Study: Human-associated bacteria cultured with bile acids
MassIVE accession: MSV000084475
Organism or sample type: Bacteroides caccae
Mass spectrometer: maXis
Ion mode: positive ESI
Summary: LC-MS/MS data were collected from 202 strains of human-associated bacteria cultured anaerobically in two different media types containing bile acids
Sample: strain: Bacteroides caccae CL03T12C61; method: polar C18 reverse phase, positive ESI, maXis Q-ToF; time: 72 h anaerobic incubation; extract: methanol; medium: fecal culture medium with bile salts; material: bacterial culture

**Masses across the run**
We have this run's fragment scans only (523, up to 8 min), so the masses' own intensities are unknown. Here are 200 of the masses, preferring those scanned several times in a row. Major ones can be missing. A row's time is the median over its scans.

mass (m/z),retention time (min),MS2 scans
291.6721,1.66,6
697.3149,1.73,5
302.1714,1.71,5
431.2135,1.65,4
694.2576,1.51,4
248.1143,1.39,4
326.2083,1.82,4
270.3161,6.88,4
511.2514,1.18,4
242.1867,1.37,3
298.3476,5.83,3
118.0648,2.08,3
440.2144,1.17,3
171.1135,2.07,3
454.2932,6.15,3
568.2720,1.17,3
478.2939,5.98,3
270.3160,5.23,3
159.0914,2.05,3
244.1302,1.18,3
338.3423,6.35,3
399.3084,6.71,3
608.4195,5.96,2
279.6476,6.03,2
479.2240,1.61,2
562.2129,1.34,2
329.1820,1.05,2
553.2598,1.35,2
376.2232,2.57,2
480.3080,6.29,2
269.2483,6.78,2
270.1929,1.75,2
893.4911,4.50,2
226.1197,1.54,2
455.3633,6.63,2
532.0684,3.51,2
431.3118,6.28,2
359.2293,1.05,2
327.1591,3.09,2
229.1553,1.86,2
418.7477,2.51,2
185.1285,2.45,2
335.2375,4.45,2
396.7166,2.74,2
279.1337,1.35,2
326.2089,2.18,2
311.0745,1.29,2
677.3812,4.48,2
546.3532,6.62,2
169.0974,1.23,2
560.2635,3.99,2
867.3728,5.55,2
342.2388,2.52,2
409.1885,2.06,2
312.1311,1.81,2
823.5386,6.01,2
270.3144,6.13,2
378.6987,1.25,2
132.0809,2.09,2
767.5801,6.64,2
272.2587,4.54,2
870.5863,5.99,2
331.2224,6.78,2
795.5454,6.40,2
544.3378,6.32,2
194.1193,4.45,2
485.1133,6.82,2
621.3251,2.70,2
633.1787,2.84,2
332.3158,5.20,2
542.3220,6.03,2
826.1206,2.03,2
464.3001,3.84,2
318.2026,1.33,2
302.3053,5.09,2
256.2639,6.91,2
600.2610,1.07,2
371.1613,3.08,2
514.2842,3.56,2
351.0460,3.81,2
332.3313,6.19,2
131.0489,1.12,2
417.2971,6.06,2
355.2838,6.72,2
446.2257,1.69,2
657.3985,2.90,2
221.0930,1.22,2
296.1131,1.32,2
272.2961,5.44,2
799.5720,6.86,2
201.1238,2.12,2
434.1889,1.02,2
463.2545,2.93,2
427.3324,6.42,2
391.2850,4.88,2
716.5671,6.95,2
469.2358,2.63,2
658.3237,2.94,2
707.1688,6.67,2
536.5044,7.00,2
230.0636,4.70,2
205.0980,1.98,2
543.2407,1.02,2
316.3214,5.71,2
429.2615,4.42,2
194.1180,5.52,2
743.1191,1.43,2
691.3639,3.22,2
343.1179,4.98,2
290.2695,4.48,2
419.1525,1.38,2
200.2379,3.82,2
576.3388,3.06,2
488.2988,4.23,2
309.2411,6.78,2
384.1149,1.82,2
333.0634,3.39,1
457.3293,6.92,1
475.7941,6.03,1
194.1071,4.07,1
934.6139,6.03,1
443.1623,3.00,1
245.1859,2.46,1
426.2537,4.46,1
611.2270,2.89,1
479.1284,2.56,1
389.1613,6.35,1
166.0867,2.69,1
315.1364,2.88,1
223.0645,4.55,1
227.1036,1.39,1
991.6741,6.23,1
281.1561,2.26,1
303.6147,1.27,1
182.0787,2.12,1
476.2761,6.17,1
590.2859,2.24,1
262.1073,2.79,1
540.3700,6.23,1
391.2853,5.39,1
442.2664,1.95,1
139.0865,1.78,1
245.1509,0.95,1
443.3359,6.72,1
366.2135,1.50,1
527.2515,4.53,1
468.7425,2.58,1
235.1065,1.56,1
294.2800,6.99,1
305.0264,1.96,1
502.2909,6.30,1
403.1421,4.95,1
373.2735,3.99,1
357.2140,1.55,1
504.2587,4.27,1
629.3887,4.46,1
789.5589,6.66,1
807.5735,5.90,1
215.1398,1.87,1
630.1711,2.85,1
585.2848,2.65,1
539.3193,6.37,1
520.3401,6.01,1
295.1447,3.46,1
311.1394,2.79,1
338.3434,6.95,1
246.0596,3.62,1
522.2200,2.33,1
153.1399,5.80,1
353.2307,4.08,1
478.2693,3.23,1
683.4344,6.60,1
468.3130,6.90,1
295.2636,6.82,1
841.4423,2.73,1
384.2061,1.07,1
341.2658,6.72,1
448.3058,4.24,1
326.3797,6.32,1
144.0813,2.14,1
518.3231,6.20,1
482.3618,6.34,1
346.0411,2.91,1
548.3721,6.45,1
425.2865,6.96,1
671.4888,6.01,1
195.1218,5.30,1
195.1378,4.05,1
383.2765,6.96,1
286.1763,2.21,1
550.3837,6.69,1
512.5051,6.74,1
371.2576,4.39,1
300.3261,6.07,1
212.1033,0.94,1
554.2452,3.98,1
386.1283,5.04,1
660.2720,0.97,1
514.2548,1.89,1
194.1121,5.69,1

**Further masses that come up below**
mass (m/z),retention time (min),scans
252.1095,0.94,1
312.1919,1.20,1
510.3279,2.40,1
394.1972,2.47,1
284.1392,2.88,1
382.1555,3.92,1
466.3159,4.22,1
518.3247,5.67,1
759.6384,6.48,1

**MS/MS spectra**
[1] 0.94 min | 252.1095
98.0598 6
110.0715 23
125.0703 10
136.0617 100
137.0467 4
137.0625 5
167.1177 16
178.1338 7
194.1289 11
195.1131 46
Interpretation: [M+H]+ of C10H13N5O3; a weak lead is Deoxyadenosine, Nc1ncnc2c1ncn2C1CC(O)C(CO)O1 or something close to it. Estimated probability 0.66.
Peaks:
- 98.0598 C5H8NO+
- 110.0715 C5H8N3+
- 125.0703 C6H9N2O+
- 136.0617 C5H6N5+
Chance of each structure for C10H13N5O3 [M+H]+:
- 0.40 Deoxyadenosine, Nc1ncnc2c1ncn2C1CC(O)C(CO)O1
- 0.06 5'-deoxyadenosine, CC1OC(n2cnc3c(N)ncnc32)C(O)C1O
- 0.05 cordycepin, Nc1ncnc2c1ncn2C1OC(CO)CC1O
- 0.49 other

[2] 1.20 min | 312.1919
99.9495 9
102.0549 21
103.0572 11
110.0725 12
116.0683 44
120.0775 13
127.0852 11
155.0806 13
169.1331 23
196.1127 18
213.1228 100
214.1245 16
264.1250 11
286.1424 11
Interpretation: [M+H]+ of C15H25N3O4; a weak lead is Val-pro-pro, CC(C)C(N)C(=O)N1CCCC1C(=O)N1CCCC1C(=O)O or something close to it. Estimated probability 0.64.
Peaks:
- 102.0549 C4H8NO2+
- 120.0775 C3H10N3O2+
- 127.0852 C6H11N2O+
- 155.0806 C7H11N2O2+
- 169.1331 C9H17N2O+
- 196.1127 C14H14N+
- 213.1228 C10H17N2O3+ loss of C5H9NO
Chance of each structure for C15H25N3O4 [M+H]+:
- 0.45 Val-pro-pro, CC(C)C(N)C(=O)N1CCCC1C(=O)N1CCCC1C(=O)O
- 0.55 other

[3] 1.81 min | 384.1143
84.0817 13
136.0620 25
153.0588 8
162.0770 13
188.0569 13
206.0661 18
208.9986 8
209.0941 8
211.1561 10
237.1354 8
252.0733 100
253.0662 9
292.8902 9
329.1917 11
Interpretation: C14H17N5O8, seen as [M+H]+; assigned to S-N6-succinyladenosine, O=C(O)CC(Nc1ncnc2c1ncn2C1OC(CO)C(O)C1O)C(=O)O. Estimated probability 0.91. Class: Purine nucleosides.
Peaks:
- 84.0817 C5H10N+
- 136.0620 C5H6N5+ protonated adenine
- 188.0569 C8H6N5O+
- 237.1354 C11H17N4O2+
- 252.0733 C9H10N5O4+ (piece *n1cnc2c(NC(CC(=O)O)C(=O)O)ncnc21)
- 253.0662 C7H13N2O8+
Chance of each structure for C14H17N5O8 [M+H]+:
- 0.91 S-N6-succinyladenosine, O=C(O)CC(Nc1ncnc2c1ncn2C1OC(CO)C(O)C1O)C(=O)O
- 0.09 other

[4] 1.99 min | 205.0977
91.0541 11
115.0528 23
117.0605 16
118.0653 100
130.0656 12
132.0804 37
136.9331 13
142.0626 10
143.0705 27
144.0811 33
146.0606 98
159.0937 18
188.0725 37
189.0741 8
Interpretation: Neutral formula C11H12N2O2 ([M+H]+); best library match Tryptophan, SMILES NC(Cc1c[nH]c2ccccc12)C(=O)O. Compound class: Organoheterocyclic compounds > Indoles and derivatives.
Peaks:
- 91.0541 C7H7+
- 118.0653 C8H8N+ (piece *c1c[nH]c2ccccc12)
- 130.0656 C9H8N+ indolylmethyl (quinolinium)
- 132.0804 C9H10N+ (piece *Cc1c[nH]c2ccccc12)
- 144.0811 C10H10N+ loss of CH3NO2
- 146.0606 C9H8NO+ loss of C2H5NO

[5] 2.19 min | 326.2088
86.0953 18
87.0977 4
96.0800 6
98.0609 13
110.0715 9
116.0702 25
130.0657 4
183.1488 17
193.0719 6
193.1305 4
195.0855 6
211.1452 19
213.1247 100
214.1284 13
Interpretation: [M+H]+ of C16H27N3O4; a weak lead is Ile-Pro-Pro, CCC(C)C(N)C(=O)N1CCCC1C(=O)N1CCCC1C(=O)O or something close to it. Estimated probability 0.51. Class: Polypeptides.
Peaks:
- 86.0953 C5H12N+
- 96.0800 C6H10N+
- 98.0609 C5H8NO+
- 110.0715 C5H8N3+
- 116.0702 C5H10NO2+
- 130.0657 C9H8N+
- 183.1488 C10H19N2O+
- 211.1452 C11H19N2O2+
- 213.1247 C13H15N3+•

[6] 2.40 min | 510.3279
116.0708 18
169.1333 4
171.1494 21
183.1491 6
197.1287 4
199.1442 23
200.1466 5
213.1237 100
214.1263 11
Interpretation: [M+H]+ of C25H43N5O6; probably CC(C)C(N)C(=O)NC(C(=O)NC(C(=O)N1CCCC1C(=O)N1CCCC1C(=O)O)C(C)C)C(C)C or a near isomer. Estimated probability 0.76.
Peaks:
- 116.0708 C5H10NO2+
- 169.1333 C9H17N2O+
- 171.1494 C9H19N2O+
- 183.1491 C10H19N2O+
- 197.1287 C10H17N2O2+
- 199.1442 C10H19N2O2+
- 213.1237 C10H17N2O3+

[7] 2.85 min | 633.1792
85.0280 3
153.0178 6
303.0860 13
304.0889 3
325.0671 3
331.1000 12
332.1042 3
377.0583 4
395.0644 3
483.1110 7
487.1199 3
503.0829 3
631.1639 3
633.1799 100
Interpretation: [M+Na]+ of C28H34O15; probably Hesperidin, COc1ccc(C2CC(=O)c3c(O)cc(OC4OC(COC5OC(C)C(O)C(O)C5O)C(O)C(O)C4O)cc3O2)cc1O or a near isomer. Estimated probability 0.88. Class: Flavonoids.
Peaks:
- 85.0280 C4H5O2+
- 153.0178 C7H5O4+
- 303.0860 C16H15O6+
- 325.0671 C16H14NaO6+
- 377.0583 C10H17O15+
- 487.1199 C22H24NaO11+
- 633.1799 precursor
Chance of each structure for C28H34O15 [M+Na]+:
- 0.30 Hesperidin, COc1ccc(C2CC(=O)c3c(O)cc(OC4OC(COC5OC(C)C(O)C(O)C5O)C(O)C(O)C4O)cc3O2)cc1O
- 0.10 Neohesperidin, COc1ccc(C2CC(=O)c3c(O)cc(OC4OC(CO)C(O)C(O)C4OC4OC(C)C(O)C(O)C4O)cc3O2)cc1O
- 0.04 COc1cc(C2CC(=O)c3c(O)cc(OC4OC(CO)C(O)C(O)C4OC4OC(C)C(O)C(O)C4O)cc3O2)ccc1O
- 0.56 other

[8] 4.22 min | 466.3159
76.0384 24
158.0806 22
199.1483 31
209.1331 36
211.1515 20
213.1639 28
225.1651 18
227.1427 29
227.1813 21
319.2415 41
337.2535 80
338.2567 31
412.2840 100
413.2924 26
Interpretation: Tentative: glycocholic acid (C26H43NO6, [M+H]+), CC(CCC(O)=NCC(=O)O)C1CCC2C3C(O)CC4CC(O)CCC4(C)C3CC(O)C12C, or a close isomer.
Peaks:
- 76.0384 C2H6NO2+
- 158.0806 C7H12NO3+
- 199.1483 C15H19+
- 209.1331 C16H17+
- 213.1639 C16H21+
- 225.1651 C17H21+
- 227.1427 C16H19O+
- 319.2415 C24H31+
- 337.2535 C24H33O+
- 412.2840 C26H38NO3+ loss of 3 H2O

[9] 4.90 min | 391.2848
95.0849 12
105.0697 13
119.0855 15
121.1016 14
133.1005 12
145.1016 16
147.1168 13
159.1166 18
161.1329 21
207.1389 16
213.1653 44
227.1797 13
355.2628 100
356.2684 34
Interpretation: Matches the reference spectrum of cholic acid. Formula C24H40O5, ion [M+H-H2O]+, structure CC(CCC(=O)O)C1CCC2C3C(O)CC4CC(O)CCC4(C)C3CC(O)C12C. Alternative with the same formula: CC(CCC(=O)O)C1CCC2(O)C3C(O)CC4CC(O)CCC4(C)C3CCC12C. Class: Lipids and lipid-like molecules / Steroids and steroid derivatives.
Peaks:
- 95.0849 C7H11+
- 105.0697 C8H9+
- 119.0855 C9H11+
- 121.1016 C9H13+
- 133.1005 C10H13+
- 145.1016 C11H13+
- 147.1168 C11H15+
- 159.1166 C12H15+
- 161.1329 C12H17+
- 207.1389 C13H19O2+
- 227.1797 C17H23+
- 355.2628 C24H35O2+ loss of 2 H2O

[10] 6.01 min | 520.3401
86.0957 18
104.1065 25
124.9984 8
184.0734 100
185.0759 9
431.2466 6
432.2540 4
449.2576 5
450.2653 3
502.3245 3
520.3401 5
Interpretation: lysophosphatidylcholine; LPC 18:2; C26H50NO7P; [M+H]+. Double-bond position and branching are not determined.
Peaks:
- 86.0957 C5H12N+
- 104.1065 C5H14NO+
- 124.9984 C2H6O4P+
- 184.0734 C5H15NO4P+
- 520.3401 precursor

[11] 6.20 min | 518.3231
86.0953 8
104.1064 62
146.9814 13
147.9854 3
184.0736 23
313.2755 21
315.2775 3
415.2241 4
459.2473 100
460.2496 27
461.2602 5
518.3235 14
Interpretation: [M+Na]+ of C24H50NO7P. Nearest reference: LPC 16:0; the fit is partial.
Peaks:
- 86.0953 C5H12N+
- 104.1064 C5H14NO+
- 146.9814 C2H5NaO4P+
- 459.2473 C21H41NaO7P+ loss of C3H9N
- 518.3235 precursor

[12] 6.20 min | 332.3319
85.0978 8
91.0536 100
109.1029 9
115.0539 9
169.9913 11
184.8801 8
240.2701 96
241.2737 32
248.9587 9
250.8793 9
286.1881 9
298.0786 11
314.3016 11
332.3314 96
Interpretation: [M]+ of C23H42N; a weak lead is Benzyl-dimethyl-tetradecylammonium, CCCCCCCCCCCCCC[N+](C)(C)Cc1ccccc1 or something close to it.

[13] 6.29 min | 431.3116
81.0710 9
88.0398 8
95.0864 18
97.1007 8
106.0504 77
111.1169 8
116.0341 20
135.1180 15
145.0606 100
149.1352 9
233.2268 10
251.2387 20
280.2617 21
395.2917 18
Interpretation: [M+H]+ of C22H42N2O6; a weak lead is N-3-hydroxy-13-methyl-hexadecanoyl glycyl-serine, CC(C)CCCCCCCCCCCC(O)CC(=O)NCC(=O)NC(CO)C(=O)O or something close to it. Estimated probability 0.61. Class: Carboxylic acids and derivatives.
Peaks:
- 81.0710 C6H9+
- 88.0398 C3H6NO2+
- 95.0864 C7H11+
- 97.1007 C7H13+
- 106.0504 C3H8NO3+
- 111.1169 C8H15+
- 116.0341 C4H6NO3+
- 145.0606 C5H9N2O3+
- 233.2268 C17H29+
- 280.2617 C18H34NO+
- 395.2917 C22H39N2O4+ loss of 2 H2O

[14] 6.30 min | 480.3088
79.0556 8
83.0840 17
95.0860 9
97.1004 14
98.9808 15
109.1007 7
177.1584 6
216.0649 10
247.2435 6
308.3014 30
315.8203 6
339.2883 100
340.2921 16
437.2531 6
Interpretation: Level 3: LPE 18:1 | C23H46NO7P | [M+H]+.
Peaks:
- 95.0860 C7H11+
- 97.1004 C7H13+
- 109.1007 C8H13+
- 247.2435 C18H31+
- 339.2883 C21H39O3+

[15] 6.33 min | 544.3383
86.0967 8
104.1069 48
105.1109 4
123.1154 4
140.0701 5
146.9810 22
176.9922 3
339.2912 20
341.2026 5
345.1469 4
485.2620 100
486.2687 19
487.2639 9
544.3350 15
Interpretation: Tentative: LPC 18:1 (C26H52NO7P, [M+Na]+). The chain is known only by its carbons and double bonds.
Peaks:
- 86.0967 C5H12N+
- 104.1069 C5H14NO+
- 146.9810 C2H5NaO4P+
- 485.2620 C23H43NaO7P+ loss of C3H9N
- 544.3350 precursor

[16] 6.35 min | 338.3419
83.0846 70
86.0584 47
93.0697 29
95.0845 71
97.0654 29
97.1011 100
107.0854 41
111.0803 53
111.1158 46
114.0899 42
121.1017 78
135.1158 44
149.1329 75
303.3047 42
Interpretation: Tentative: FA 22:1 amide (C22H43NO, [M+H]+). Double-bond position and branching are not determined. Compound class: fatty acid amide.
Peaks:
- 83.0846 C6H11+
- 93.0697 C7H9+
- 95.0845 C7H11+
- 97.0654 C6H9O+
- 97.1011 C7H13+
- 107.0854 C8H11+
- 111.0803 C7H11O+
- 111.1158 C8H15+
- 121.1017 C9H13+
- 135.1158 C10H15+
- 149.1329 C11H17+
- 303.3047 C22H39+ loss of H2O + NH3

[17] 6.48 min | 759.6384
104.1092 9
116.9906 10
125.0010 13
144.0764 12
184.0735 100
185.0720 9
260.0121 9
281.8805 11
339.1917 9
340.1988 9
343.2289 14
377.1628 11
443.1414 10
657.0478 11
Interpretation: Fragments are those of a sphingomyelin. Mass fits SM 38:1;O2, C43H87N2O6P, as [M+H]+.
Peaks:
- 184.0735 C5H15NO4P+

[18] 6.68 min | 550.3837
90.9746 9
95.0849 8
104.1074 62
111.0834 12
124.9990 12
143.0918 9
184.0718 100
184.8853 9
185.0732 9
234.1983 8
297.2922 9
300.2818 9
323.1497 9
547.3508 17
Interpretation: Likely the lipid LPC 20:1 (C28H56NO7P, [M+H]+). Estimated probability 0.74.
Peaks:
- 95.0849 C7H11+
- 104.1074 C5H14NO+
- 124.9990 C2H6O4P+
- 184.0718 C5H15NO4P+

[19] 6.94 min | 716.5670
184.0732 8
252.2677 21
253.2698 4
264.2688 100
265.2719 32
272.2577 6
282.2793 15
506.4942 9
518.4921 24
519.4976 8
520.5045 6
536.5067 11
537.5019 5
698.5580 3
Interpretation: Likely the lipid HexCer 34:1;O3 (C40H77NO9, [M+H]+). Estimated probability 0.71.
Peaks:
- 252.2677 C17H34N+
- 264.2688 C18H34N+
- 272.2577 C16H34NO2+
- 282.2793 C18H36NO+
- 506.4942 C33H64NO2+
- 518.4921 C34H64NO2+
- 520.5045 C34H66NO2+
- 536.5067 C34H66NO3+
- 537.5019 C38H65O+

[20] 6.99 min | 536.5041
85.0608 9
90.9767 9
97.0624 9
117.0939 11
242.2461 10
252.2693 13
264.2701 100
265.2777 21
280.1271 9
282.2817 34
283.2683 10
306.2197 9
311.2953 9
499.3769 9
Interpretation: [M+H]+ of Cer 18:1;O2/16:1, C34H65NO3 (rule-based lipid annotation).
Peaks:
- 242.2461 C15H32NO+
- 252.2693 C17H34N+
- 264.2701 C18H34N+
- 311.2953 C20H39O2+

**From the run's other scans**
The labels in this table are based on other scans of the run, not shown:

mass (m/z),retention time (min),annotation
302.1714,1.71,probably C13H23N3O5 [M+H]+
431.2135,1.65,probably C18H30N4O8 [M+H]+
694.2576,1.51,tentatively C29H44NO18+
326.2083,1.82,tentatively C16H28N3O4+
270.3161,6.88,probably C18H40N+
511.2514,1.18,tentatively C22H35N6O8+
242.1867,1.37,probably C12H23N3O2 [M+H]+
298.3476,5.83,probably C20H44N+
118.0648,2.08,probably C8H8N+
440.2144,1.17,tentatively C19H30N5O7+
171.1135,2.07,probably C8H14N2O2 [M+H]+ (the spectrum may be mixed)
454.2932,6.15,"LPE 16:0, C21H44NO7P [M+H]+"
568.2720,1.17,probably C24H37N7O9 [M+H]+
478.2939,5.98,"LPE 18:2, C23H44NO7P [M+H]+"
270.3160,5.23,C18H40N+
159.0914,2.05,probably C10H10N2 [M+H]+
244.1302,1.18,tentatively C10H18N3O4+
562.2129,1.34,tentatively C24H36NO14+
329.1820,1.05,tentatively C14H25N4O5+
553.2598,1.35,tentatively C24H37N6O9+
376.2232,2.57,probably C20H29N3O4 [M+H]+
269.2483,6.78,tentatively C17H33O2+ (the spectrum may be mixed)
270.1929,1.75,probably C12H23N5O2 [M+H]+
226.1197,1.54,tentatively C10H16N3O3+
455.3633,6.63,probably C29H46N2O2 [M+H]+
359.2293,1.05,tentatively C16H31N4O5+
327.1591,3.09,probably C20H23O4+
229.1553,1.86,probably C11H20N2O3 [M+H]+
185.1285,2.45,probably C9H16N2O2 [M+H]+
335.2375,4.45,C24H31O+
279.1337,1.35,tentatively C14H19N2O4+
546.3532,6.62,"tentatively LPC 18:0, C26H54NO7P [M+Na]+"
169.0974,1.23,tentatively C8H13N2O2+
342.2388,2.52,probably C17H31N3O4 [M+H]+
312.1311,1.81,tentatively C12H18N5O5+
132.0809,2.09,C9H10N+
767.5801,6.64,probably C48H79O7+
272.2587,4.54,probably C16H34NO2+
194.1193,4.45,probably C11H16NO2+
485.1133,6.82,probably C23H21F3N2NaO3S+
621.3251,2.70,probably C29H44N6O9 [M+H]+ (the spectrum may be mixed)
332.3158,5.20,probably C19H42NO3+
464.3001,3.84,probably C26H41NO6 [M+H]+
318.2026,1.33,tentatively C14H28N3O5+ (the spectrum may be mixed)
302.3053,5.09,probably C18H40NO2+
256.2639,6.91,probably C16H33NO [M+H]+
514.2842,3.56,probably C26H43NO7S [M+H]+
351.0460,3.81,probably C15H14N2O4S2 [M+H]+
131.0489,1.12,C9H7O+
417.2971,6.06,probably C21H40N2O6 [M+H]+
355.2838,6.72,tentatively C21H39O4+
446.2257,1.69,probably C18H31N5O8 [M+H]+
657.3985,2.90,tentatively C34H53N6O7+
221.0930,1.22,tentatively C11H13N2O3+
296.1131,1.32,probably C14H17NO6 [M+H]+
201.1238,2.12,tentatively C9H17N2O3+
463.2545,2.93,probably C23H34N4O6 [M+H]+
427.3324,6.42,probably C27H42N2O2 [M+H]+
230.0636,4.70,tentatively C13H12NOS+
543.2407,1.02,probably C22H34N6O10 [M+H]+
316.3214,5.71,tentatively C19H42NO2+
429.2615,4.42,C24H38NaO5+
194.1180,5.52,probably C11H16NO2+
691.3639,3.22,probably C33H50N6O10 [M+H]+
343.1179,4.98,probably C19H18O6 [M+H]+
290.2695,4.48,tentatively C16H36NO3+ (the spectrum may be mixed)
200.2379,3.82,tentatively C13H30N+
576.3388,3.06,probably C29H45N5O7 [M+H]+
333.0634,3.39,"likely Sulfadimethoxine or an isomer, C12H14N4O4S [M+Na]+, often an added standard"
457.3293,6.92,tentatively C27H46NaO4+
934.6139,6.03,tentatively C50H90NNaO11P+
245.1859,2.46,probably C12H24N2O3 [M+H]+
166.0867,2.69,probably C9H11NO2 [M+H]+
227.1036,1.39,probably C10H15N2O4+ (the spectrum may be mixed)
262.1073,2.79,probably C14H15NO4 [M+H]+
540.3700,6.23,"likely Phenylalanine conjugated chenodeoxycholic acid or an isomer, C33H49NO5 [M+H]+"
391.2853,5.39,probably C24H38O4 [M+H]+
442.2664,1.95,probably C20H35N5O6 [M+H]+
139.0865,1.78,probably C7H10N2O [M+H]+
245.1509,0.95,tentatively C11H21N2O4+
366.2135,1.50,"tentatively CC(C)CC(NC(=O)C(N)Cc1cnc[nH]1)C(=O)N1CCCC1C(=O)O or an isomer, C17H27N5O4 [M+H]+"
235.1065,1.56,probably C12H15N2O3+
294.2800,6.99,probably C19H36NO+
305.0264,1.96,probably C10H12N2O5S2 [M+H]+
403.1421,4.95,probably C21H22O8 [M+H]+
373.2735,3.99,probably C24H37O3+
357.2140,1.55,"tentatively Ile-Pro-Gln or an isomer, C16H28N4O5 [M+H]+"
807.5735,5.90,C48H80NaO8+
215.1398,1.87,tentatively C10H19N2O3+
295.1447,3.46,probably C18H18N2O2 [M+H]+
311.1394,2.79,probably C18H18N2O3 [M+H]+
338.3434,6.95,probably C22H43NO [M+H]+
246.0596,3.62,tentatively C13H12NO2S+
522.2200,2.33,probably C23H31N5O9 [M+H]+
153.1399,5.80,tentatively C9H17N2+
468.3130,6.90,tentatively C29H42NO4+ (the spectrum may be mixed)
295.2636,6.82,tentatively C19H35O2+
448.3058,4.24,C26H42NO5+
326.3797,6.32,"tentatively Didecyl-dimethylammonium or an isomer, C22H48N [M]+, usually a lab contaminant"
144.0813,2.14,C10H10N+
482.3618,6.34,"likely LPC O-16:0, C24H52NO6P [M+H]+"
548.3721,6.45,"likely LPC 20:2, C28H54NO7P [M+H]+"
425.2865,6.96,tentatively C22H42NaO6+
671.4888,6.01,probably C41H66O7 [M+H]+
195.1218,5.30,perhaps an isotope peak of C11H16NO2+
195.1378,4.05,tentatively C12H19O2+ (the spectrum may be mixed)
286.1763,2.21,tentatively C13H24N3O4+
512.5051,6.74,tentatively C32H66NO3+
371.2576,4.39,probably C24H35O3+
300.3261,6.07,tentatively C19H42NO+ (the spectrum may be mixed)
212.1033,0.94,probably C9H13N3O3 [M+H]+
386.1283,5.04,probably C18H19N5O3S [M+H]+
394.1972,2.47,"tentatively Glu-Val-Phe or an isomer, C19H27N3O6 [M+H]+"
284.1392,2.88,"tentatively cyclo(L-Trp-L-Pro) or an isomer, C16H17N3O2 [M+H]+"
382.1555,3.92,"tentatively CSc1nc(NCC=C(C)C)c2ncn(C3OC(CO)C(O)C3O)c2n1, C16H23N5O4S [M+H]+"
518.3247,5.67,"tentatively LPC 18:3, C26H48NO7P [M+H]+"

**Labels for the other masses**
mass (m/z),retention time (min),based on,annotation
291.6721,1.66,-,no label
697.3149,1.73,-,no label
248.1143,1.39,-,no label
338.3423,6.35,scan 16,"tentatively FA 22:1 amide or an isomer, C22H43NO [M+H]+, usually a lab contaminant"
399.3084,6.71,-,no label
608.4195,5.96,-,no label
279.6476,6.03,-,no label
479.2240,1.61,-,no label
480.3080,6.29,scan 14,"LPE 18:1, C23H46NO7P [M+H]+"
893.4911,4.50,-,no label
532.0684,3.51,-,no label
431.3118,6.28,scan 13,"tentatively N-3-hydroxy-13-methyl-hexadecanoyl glycyl-serine or an isomer, C22H42N2O6 [M+H]+"
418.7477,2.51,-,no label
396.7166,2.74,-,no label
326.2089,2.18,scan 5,"tentatively Ile-Pro-Pro or an isomer, C16H27N3O4 [M+H]+"
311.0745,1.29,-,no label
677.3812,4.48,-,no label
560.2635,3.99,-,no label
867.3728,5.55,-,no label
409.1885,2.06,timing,probably [2M+H]+ of the molecule that gives 205.0980 (putatively Tryptophan)
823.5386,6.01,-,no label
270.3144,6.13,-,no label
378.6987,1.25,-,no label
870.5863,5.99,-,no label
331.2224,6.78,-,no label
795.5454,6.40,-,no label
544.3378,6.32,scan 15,"tentatively LPC 18:1 or an isomer, C26H52NO7P [M+Na]+"
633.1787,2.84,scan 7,"likely Hesperidin or an isomer, C28H34O15 [M+Na]+"
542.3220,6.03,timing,probably [M+Na]+ of the molecule that gives 520.3401 (LPC 18:2)
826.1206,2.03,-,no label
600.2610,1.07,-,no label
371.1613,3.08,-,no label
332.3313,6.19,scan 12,"tentatively Benzyl-dimethyl-tetradecylammonium or an isomer, C23H42N [M]+, usually a lab contaminant"
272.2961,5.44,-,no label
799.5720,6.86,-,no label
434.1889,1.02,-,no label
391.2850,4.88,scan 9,"putatively cholic acid or an isomer, C24H40O5 [M+H-H2O]+"
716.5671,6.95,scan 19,"likely HexCer 34:1;O3, C40H77NO9 [M+H]+"
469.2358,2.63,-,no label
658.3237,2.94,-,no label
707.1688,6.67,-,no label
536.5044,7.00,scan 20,"Cer 18:1;O2/16:1, C34H65NO3 [M+H]+"
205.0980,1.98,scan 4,"putatively Tryptophan, C11H12N2O2 [M+H]+"
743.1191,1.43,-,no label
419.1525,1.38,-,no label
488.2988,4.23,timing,probably [M+Na]+ of the molecule that gives 466.3159 (tentatively glycocholic acid or an isomer)
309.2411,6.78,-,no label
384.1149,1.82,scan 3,"S-N6-succinyladenosine, C14H17N5O8 [M+H]+"
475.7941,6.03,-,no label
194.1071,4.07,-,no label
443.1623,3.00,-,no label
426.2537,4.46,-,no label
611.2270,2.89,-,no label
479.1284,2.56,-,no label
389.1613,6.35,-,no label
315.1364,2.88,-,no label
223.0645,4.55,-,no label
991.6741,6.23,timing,probably [2M+H]+ of the molecule that gives 518.3231 (tentatively LPC 16:0 or an isomer)
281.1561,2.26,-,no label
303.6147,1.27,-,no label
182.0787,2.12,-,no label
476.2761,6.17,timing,probably [M+Na]+ of the molecule that gives 454.2932 (LPE 16:0)
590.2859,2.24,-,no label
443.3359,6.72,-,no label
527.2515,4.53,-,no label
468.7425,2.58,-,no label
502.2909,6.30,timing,probably [M+Na]+ of the molecule that gives 480.3080 (LPE 18:1)
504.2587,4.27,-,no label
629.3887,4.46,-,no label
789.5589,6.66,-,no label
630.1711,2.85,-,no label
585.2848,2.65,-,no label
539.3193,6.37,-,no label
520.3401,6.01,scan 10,"LPC 18:2, C26H50NO7P [M+H]+"
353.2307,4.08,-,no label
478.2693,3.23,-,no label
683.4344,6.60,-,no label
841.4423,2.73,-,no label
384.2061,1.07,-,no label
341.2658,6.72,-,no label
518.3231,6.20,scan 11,"tentatively LPC 16:0 or an isomer, C24H50NO7P [M+Na]+"
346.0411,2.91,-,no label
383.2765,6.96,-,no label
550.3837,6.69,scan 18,"likely LPC 20:1, C28H56NO7P [M+H]+"
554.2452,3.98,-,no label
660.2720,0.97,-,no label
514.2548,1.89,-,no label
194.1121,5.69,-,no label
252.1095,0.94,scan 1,"tentatively Deoxyadenosine or an isomer, C10H13N5O3 [M+H]+"
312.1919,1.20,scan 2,"tentatively Val-pro-pro or an isomer, C15H25N3O4 [M+H]+"
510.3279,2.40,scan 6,"likely CC(C)C(N)C(=O)NC(C(=O)NC(C(=O)N1CCCC1C(=O)N1CCCC1C(=O)O)C(C)C)C(C)C or an isomer, C25H43N5O6 [M+H]+"
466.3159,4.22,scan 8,"tentatively glycocholic acid or an isomer, C26H43NO6 [M+H]+"
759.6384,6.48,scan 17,"SM 38:1;O2, C43H87N2O6P [M+H]+"

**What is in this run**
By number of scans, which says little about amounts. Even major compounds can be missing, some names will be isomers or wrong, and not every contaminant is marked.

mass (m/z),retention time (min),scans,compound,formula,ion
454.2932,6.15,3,LPE 16:0,C21H44NO7P,[M+H]+
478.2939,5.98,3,LPE 18:2,C23H44NO7P,[M+H]+
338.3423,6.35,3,"tentatively FA 22:1 amide or an isomer, usually a lab contaminant",C22H43NO,[M+H]+
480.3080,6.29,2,LPE 18:1,C23H46NO7P,[M+H]+
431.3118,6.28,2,tentatively N-3-hydroxy-13-methyl-hexadecanoyl glycyl-serine or an isomer,C22H42N2O6,[M+H]+
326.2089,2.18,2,tentatively Ile-Pro-Pro or an isomer,C16H27N3O4,[M+H]+
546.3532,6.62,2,tentatively LPC 18:0,C26H54NO7P,[M+Na]+
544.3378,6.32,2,tentatively LPC 18:1 or an isomer,C26H52NO7P,[M+Na]+
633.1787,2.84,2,likely Hesperidin or an isomer,C28H34O15,[M+Na]+
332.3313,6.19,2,"tentatively Benzyl-dimethyl-tetradecylammonium or an isomer, usually a lab contaminant",C23H42N,[M]+
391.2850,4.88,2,putatively cholic acid or an isomer,C24H40O5,[M+H-H2O]+
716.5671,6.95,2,likely HexCer 34:1;O3,C40H77NO9,[M+H]+
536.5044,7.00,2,Cer 18:1;O2/16:1,C34H65NO3,[M+H]+
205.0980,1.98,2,putatively Tryptophan,C11H12N2O2,[M+H]+
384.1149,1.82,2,S-N6-succinyladenosine,C14H17N5O8,[M+H]+
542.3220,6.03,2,LPC 18:2,C26H50NO7P,probably [M+Na]+
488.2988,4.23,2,tentatively glycocholic acid or an isomer,C26H43NO6,probably [M+Na]+
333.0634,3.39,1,"likely Sulfadimethoxine or an isomer, often an added standard",C12H14N4O4S,[M+Na]+
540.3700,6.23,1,likely Phenylalanine conjugated chenodeoxycholic acid or an isomer,C33H49NO5,[M+H]+
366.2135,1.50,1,tentatively CC(C)CC(NC(=O)C(N)Cc1cnc[nH]1)C(=O)N1CCCC1C(=O)O or an isomer,C17H27N5O4,[M+H]+
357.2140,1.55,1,tentatively Ile-Pro-Gln or an isomer,C16H28N4O5,[M+H]+
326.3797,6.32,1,"tentatively Didecyl-dimethylammonium or an isomer, usually a lab contaminant",C22H48N,[M]+
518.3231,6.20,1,tentatively LPC 16:0 or an isomer,C24H50NO7P,[M+Na]+
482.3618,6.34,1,likely LPC O-16:0,C24H52NO6P,[M+H]+
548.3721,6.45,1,likely LPC 20:2,C28H54NO7P,[M+H]+
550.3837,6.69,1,likely LPC 20:1,C28H56NO7P,[M+H]+
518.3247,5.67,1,tentatively LPC 18:3,C26H48NO7P,[M+H]+
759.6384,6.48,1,SM 38:1;O2,C43H87N2O6P,[M+H]+
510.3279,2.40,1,likely CC(C)C(N)C(=O)NC(C(=O)NC(C(=O)N1CCCC1C(=O)N1CCCC1C(=O)O)C(C)C)C(C)C or an isomer,C25H43N5O6,[M+H]+
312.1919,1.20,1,tentatively Val-pro-pro or an isomer,C15H25N3O4,[M+H]+
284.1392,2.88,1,tentatively cyclo(L-Trp-L-Pro) or an isomer,C16H17N3O2,[M+H]+
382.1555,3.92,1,tentatively CSc1nc(NCC=C(C)C)c2ncn(C3OC(CO)C(O)C3O)c2n1,C16H23N5O4S,[M+H]+
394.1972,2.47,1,tentatively Glu-Val-Phe or an isomer,C19H27N3O6,[M+H]+
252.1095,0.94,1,tentatively Deoxyadenosine or an isomer,C10H13N5O3,[M+H]+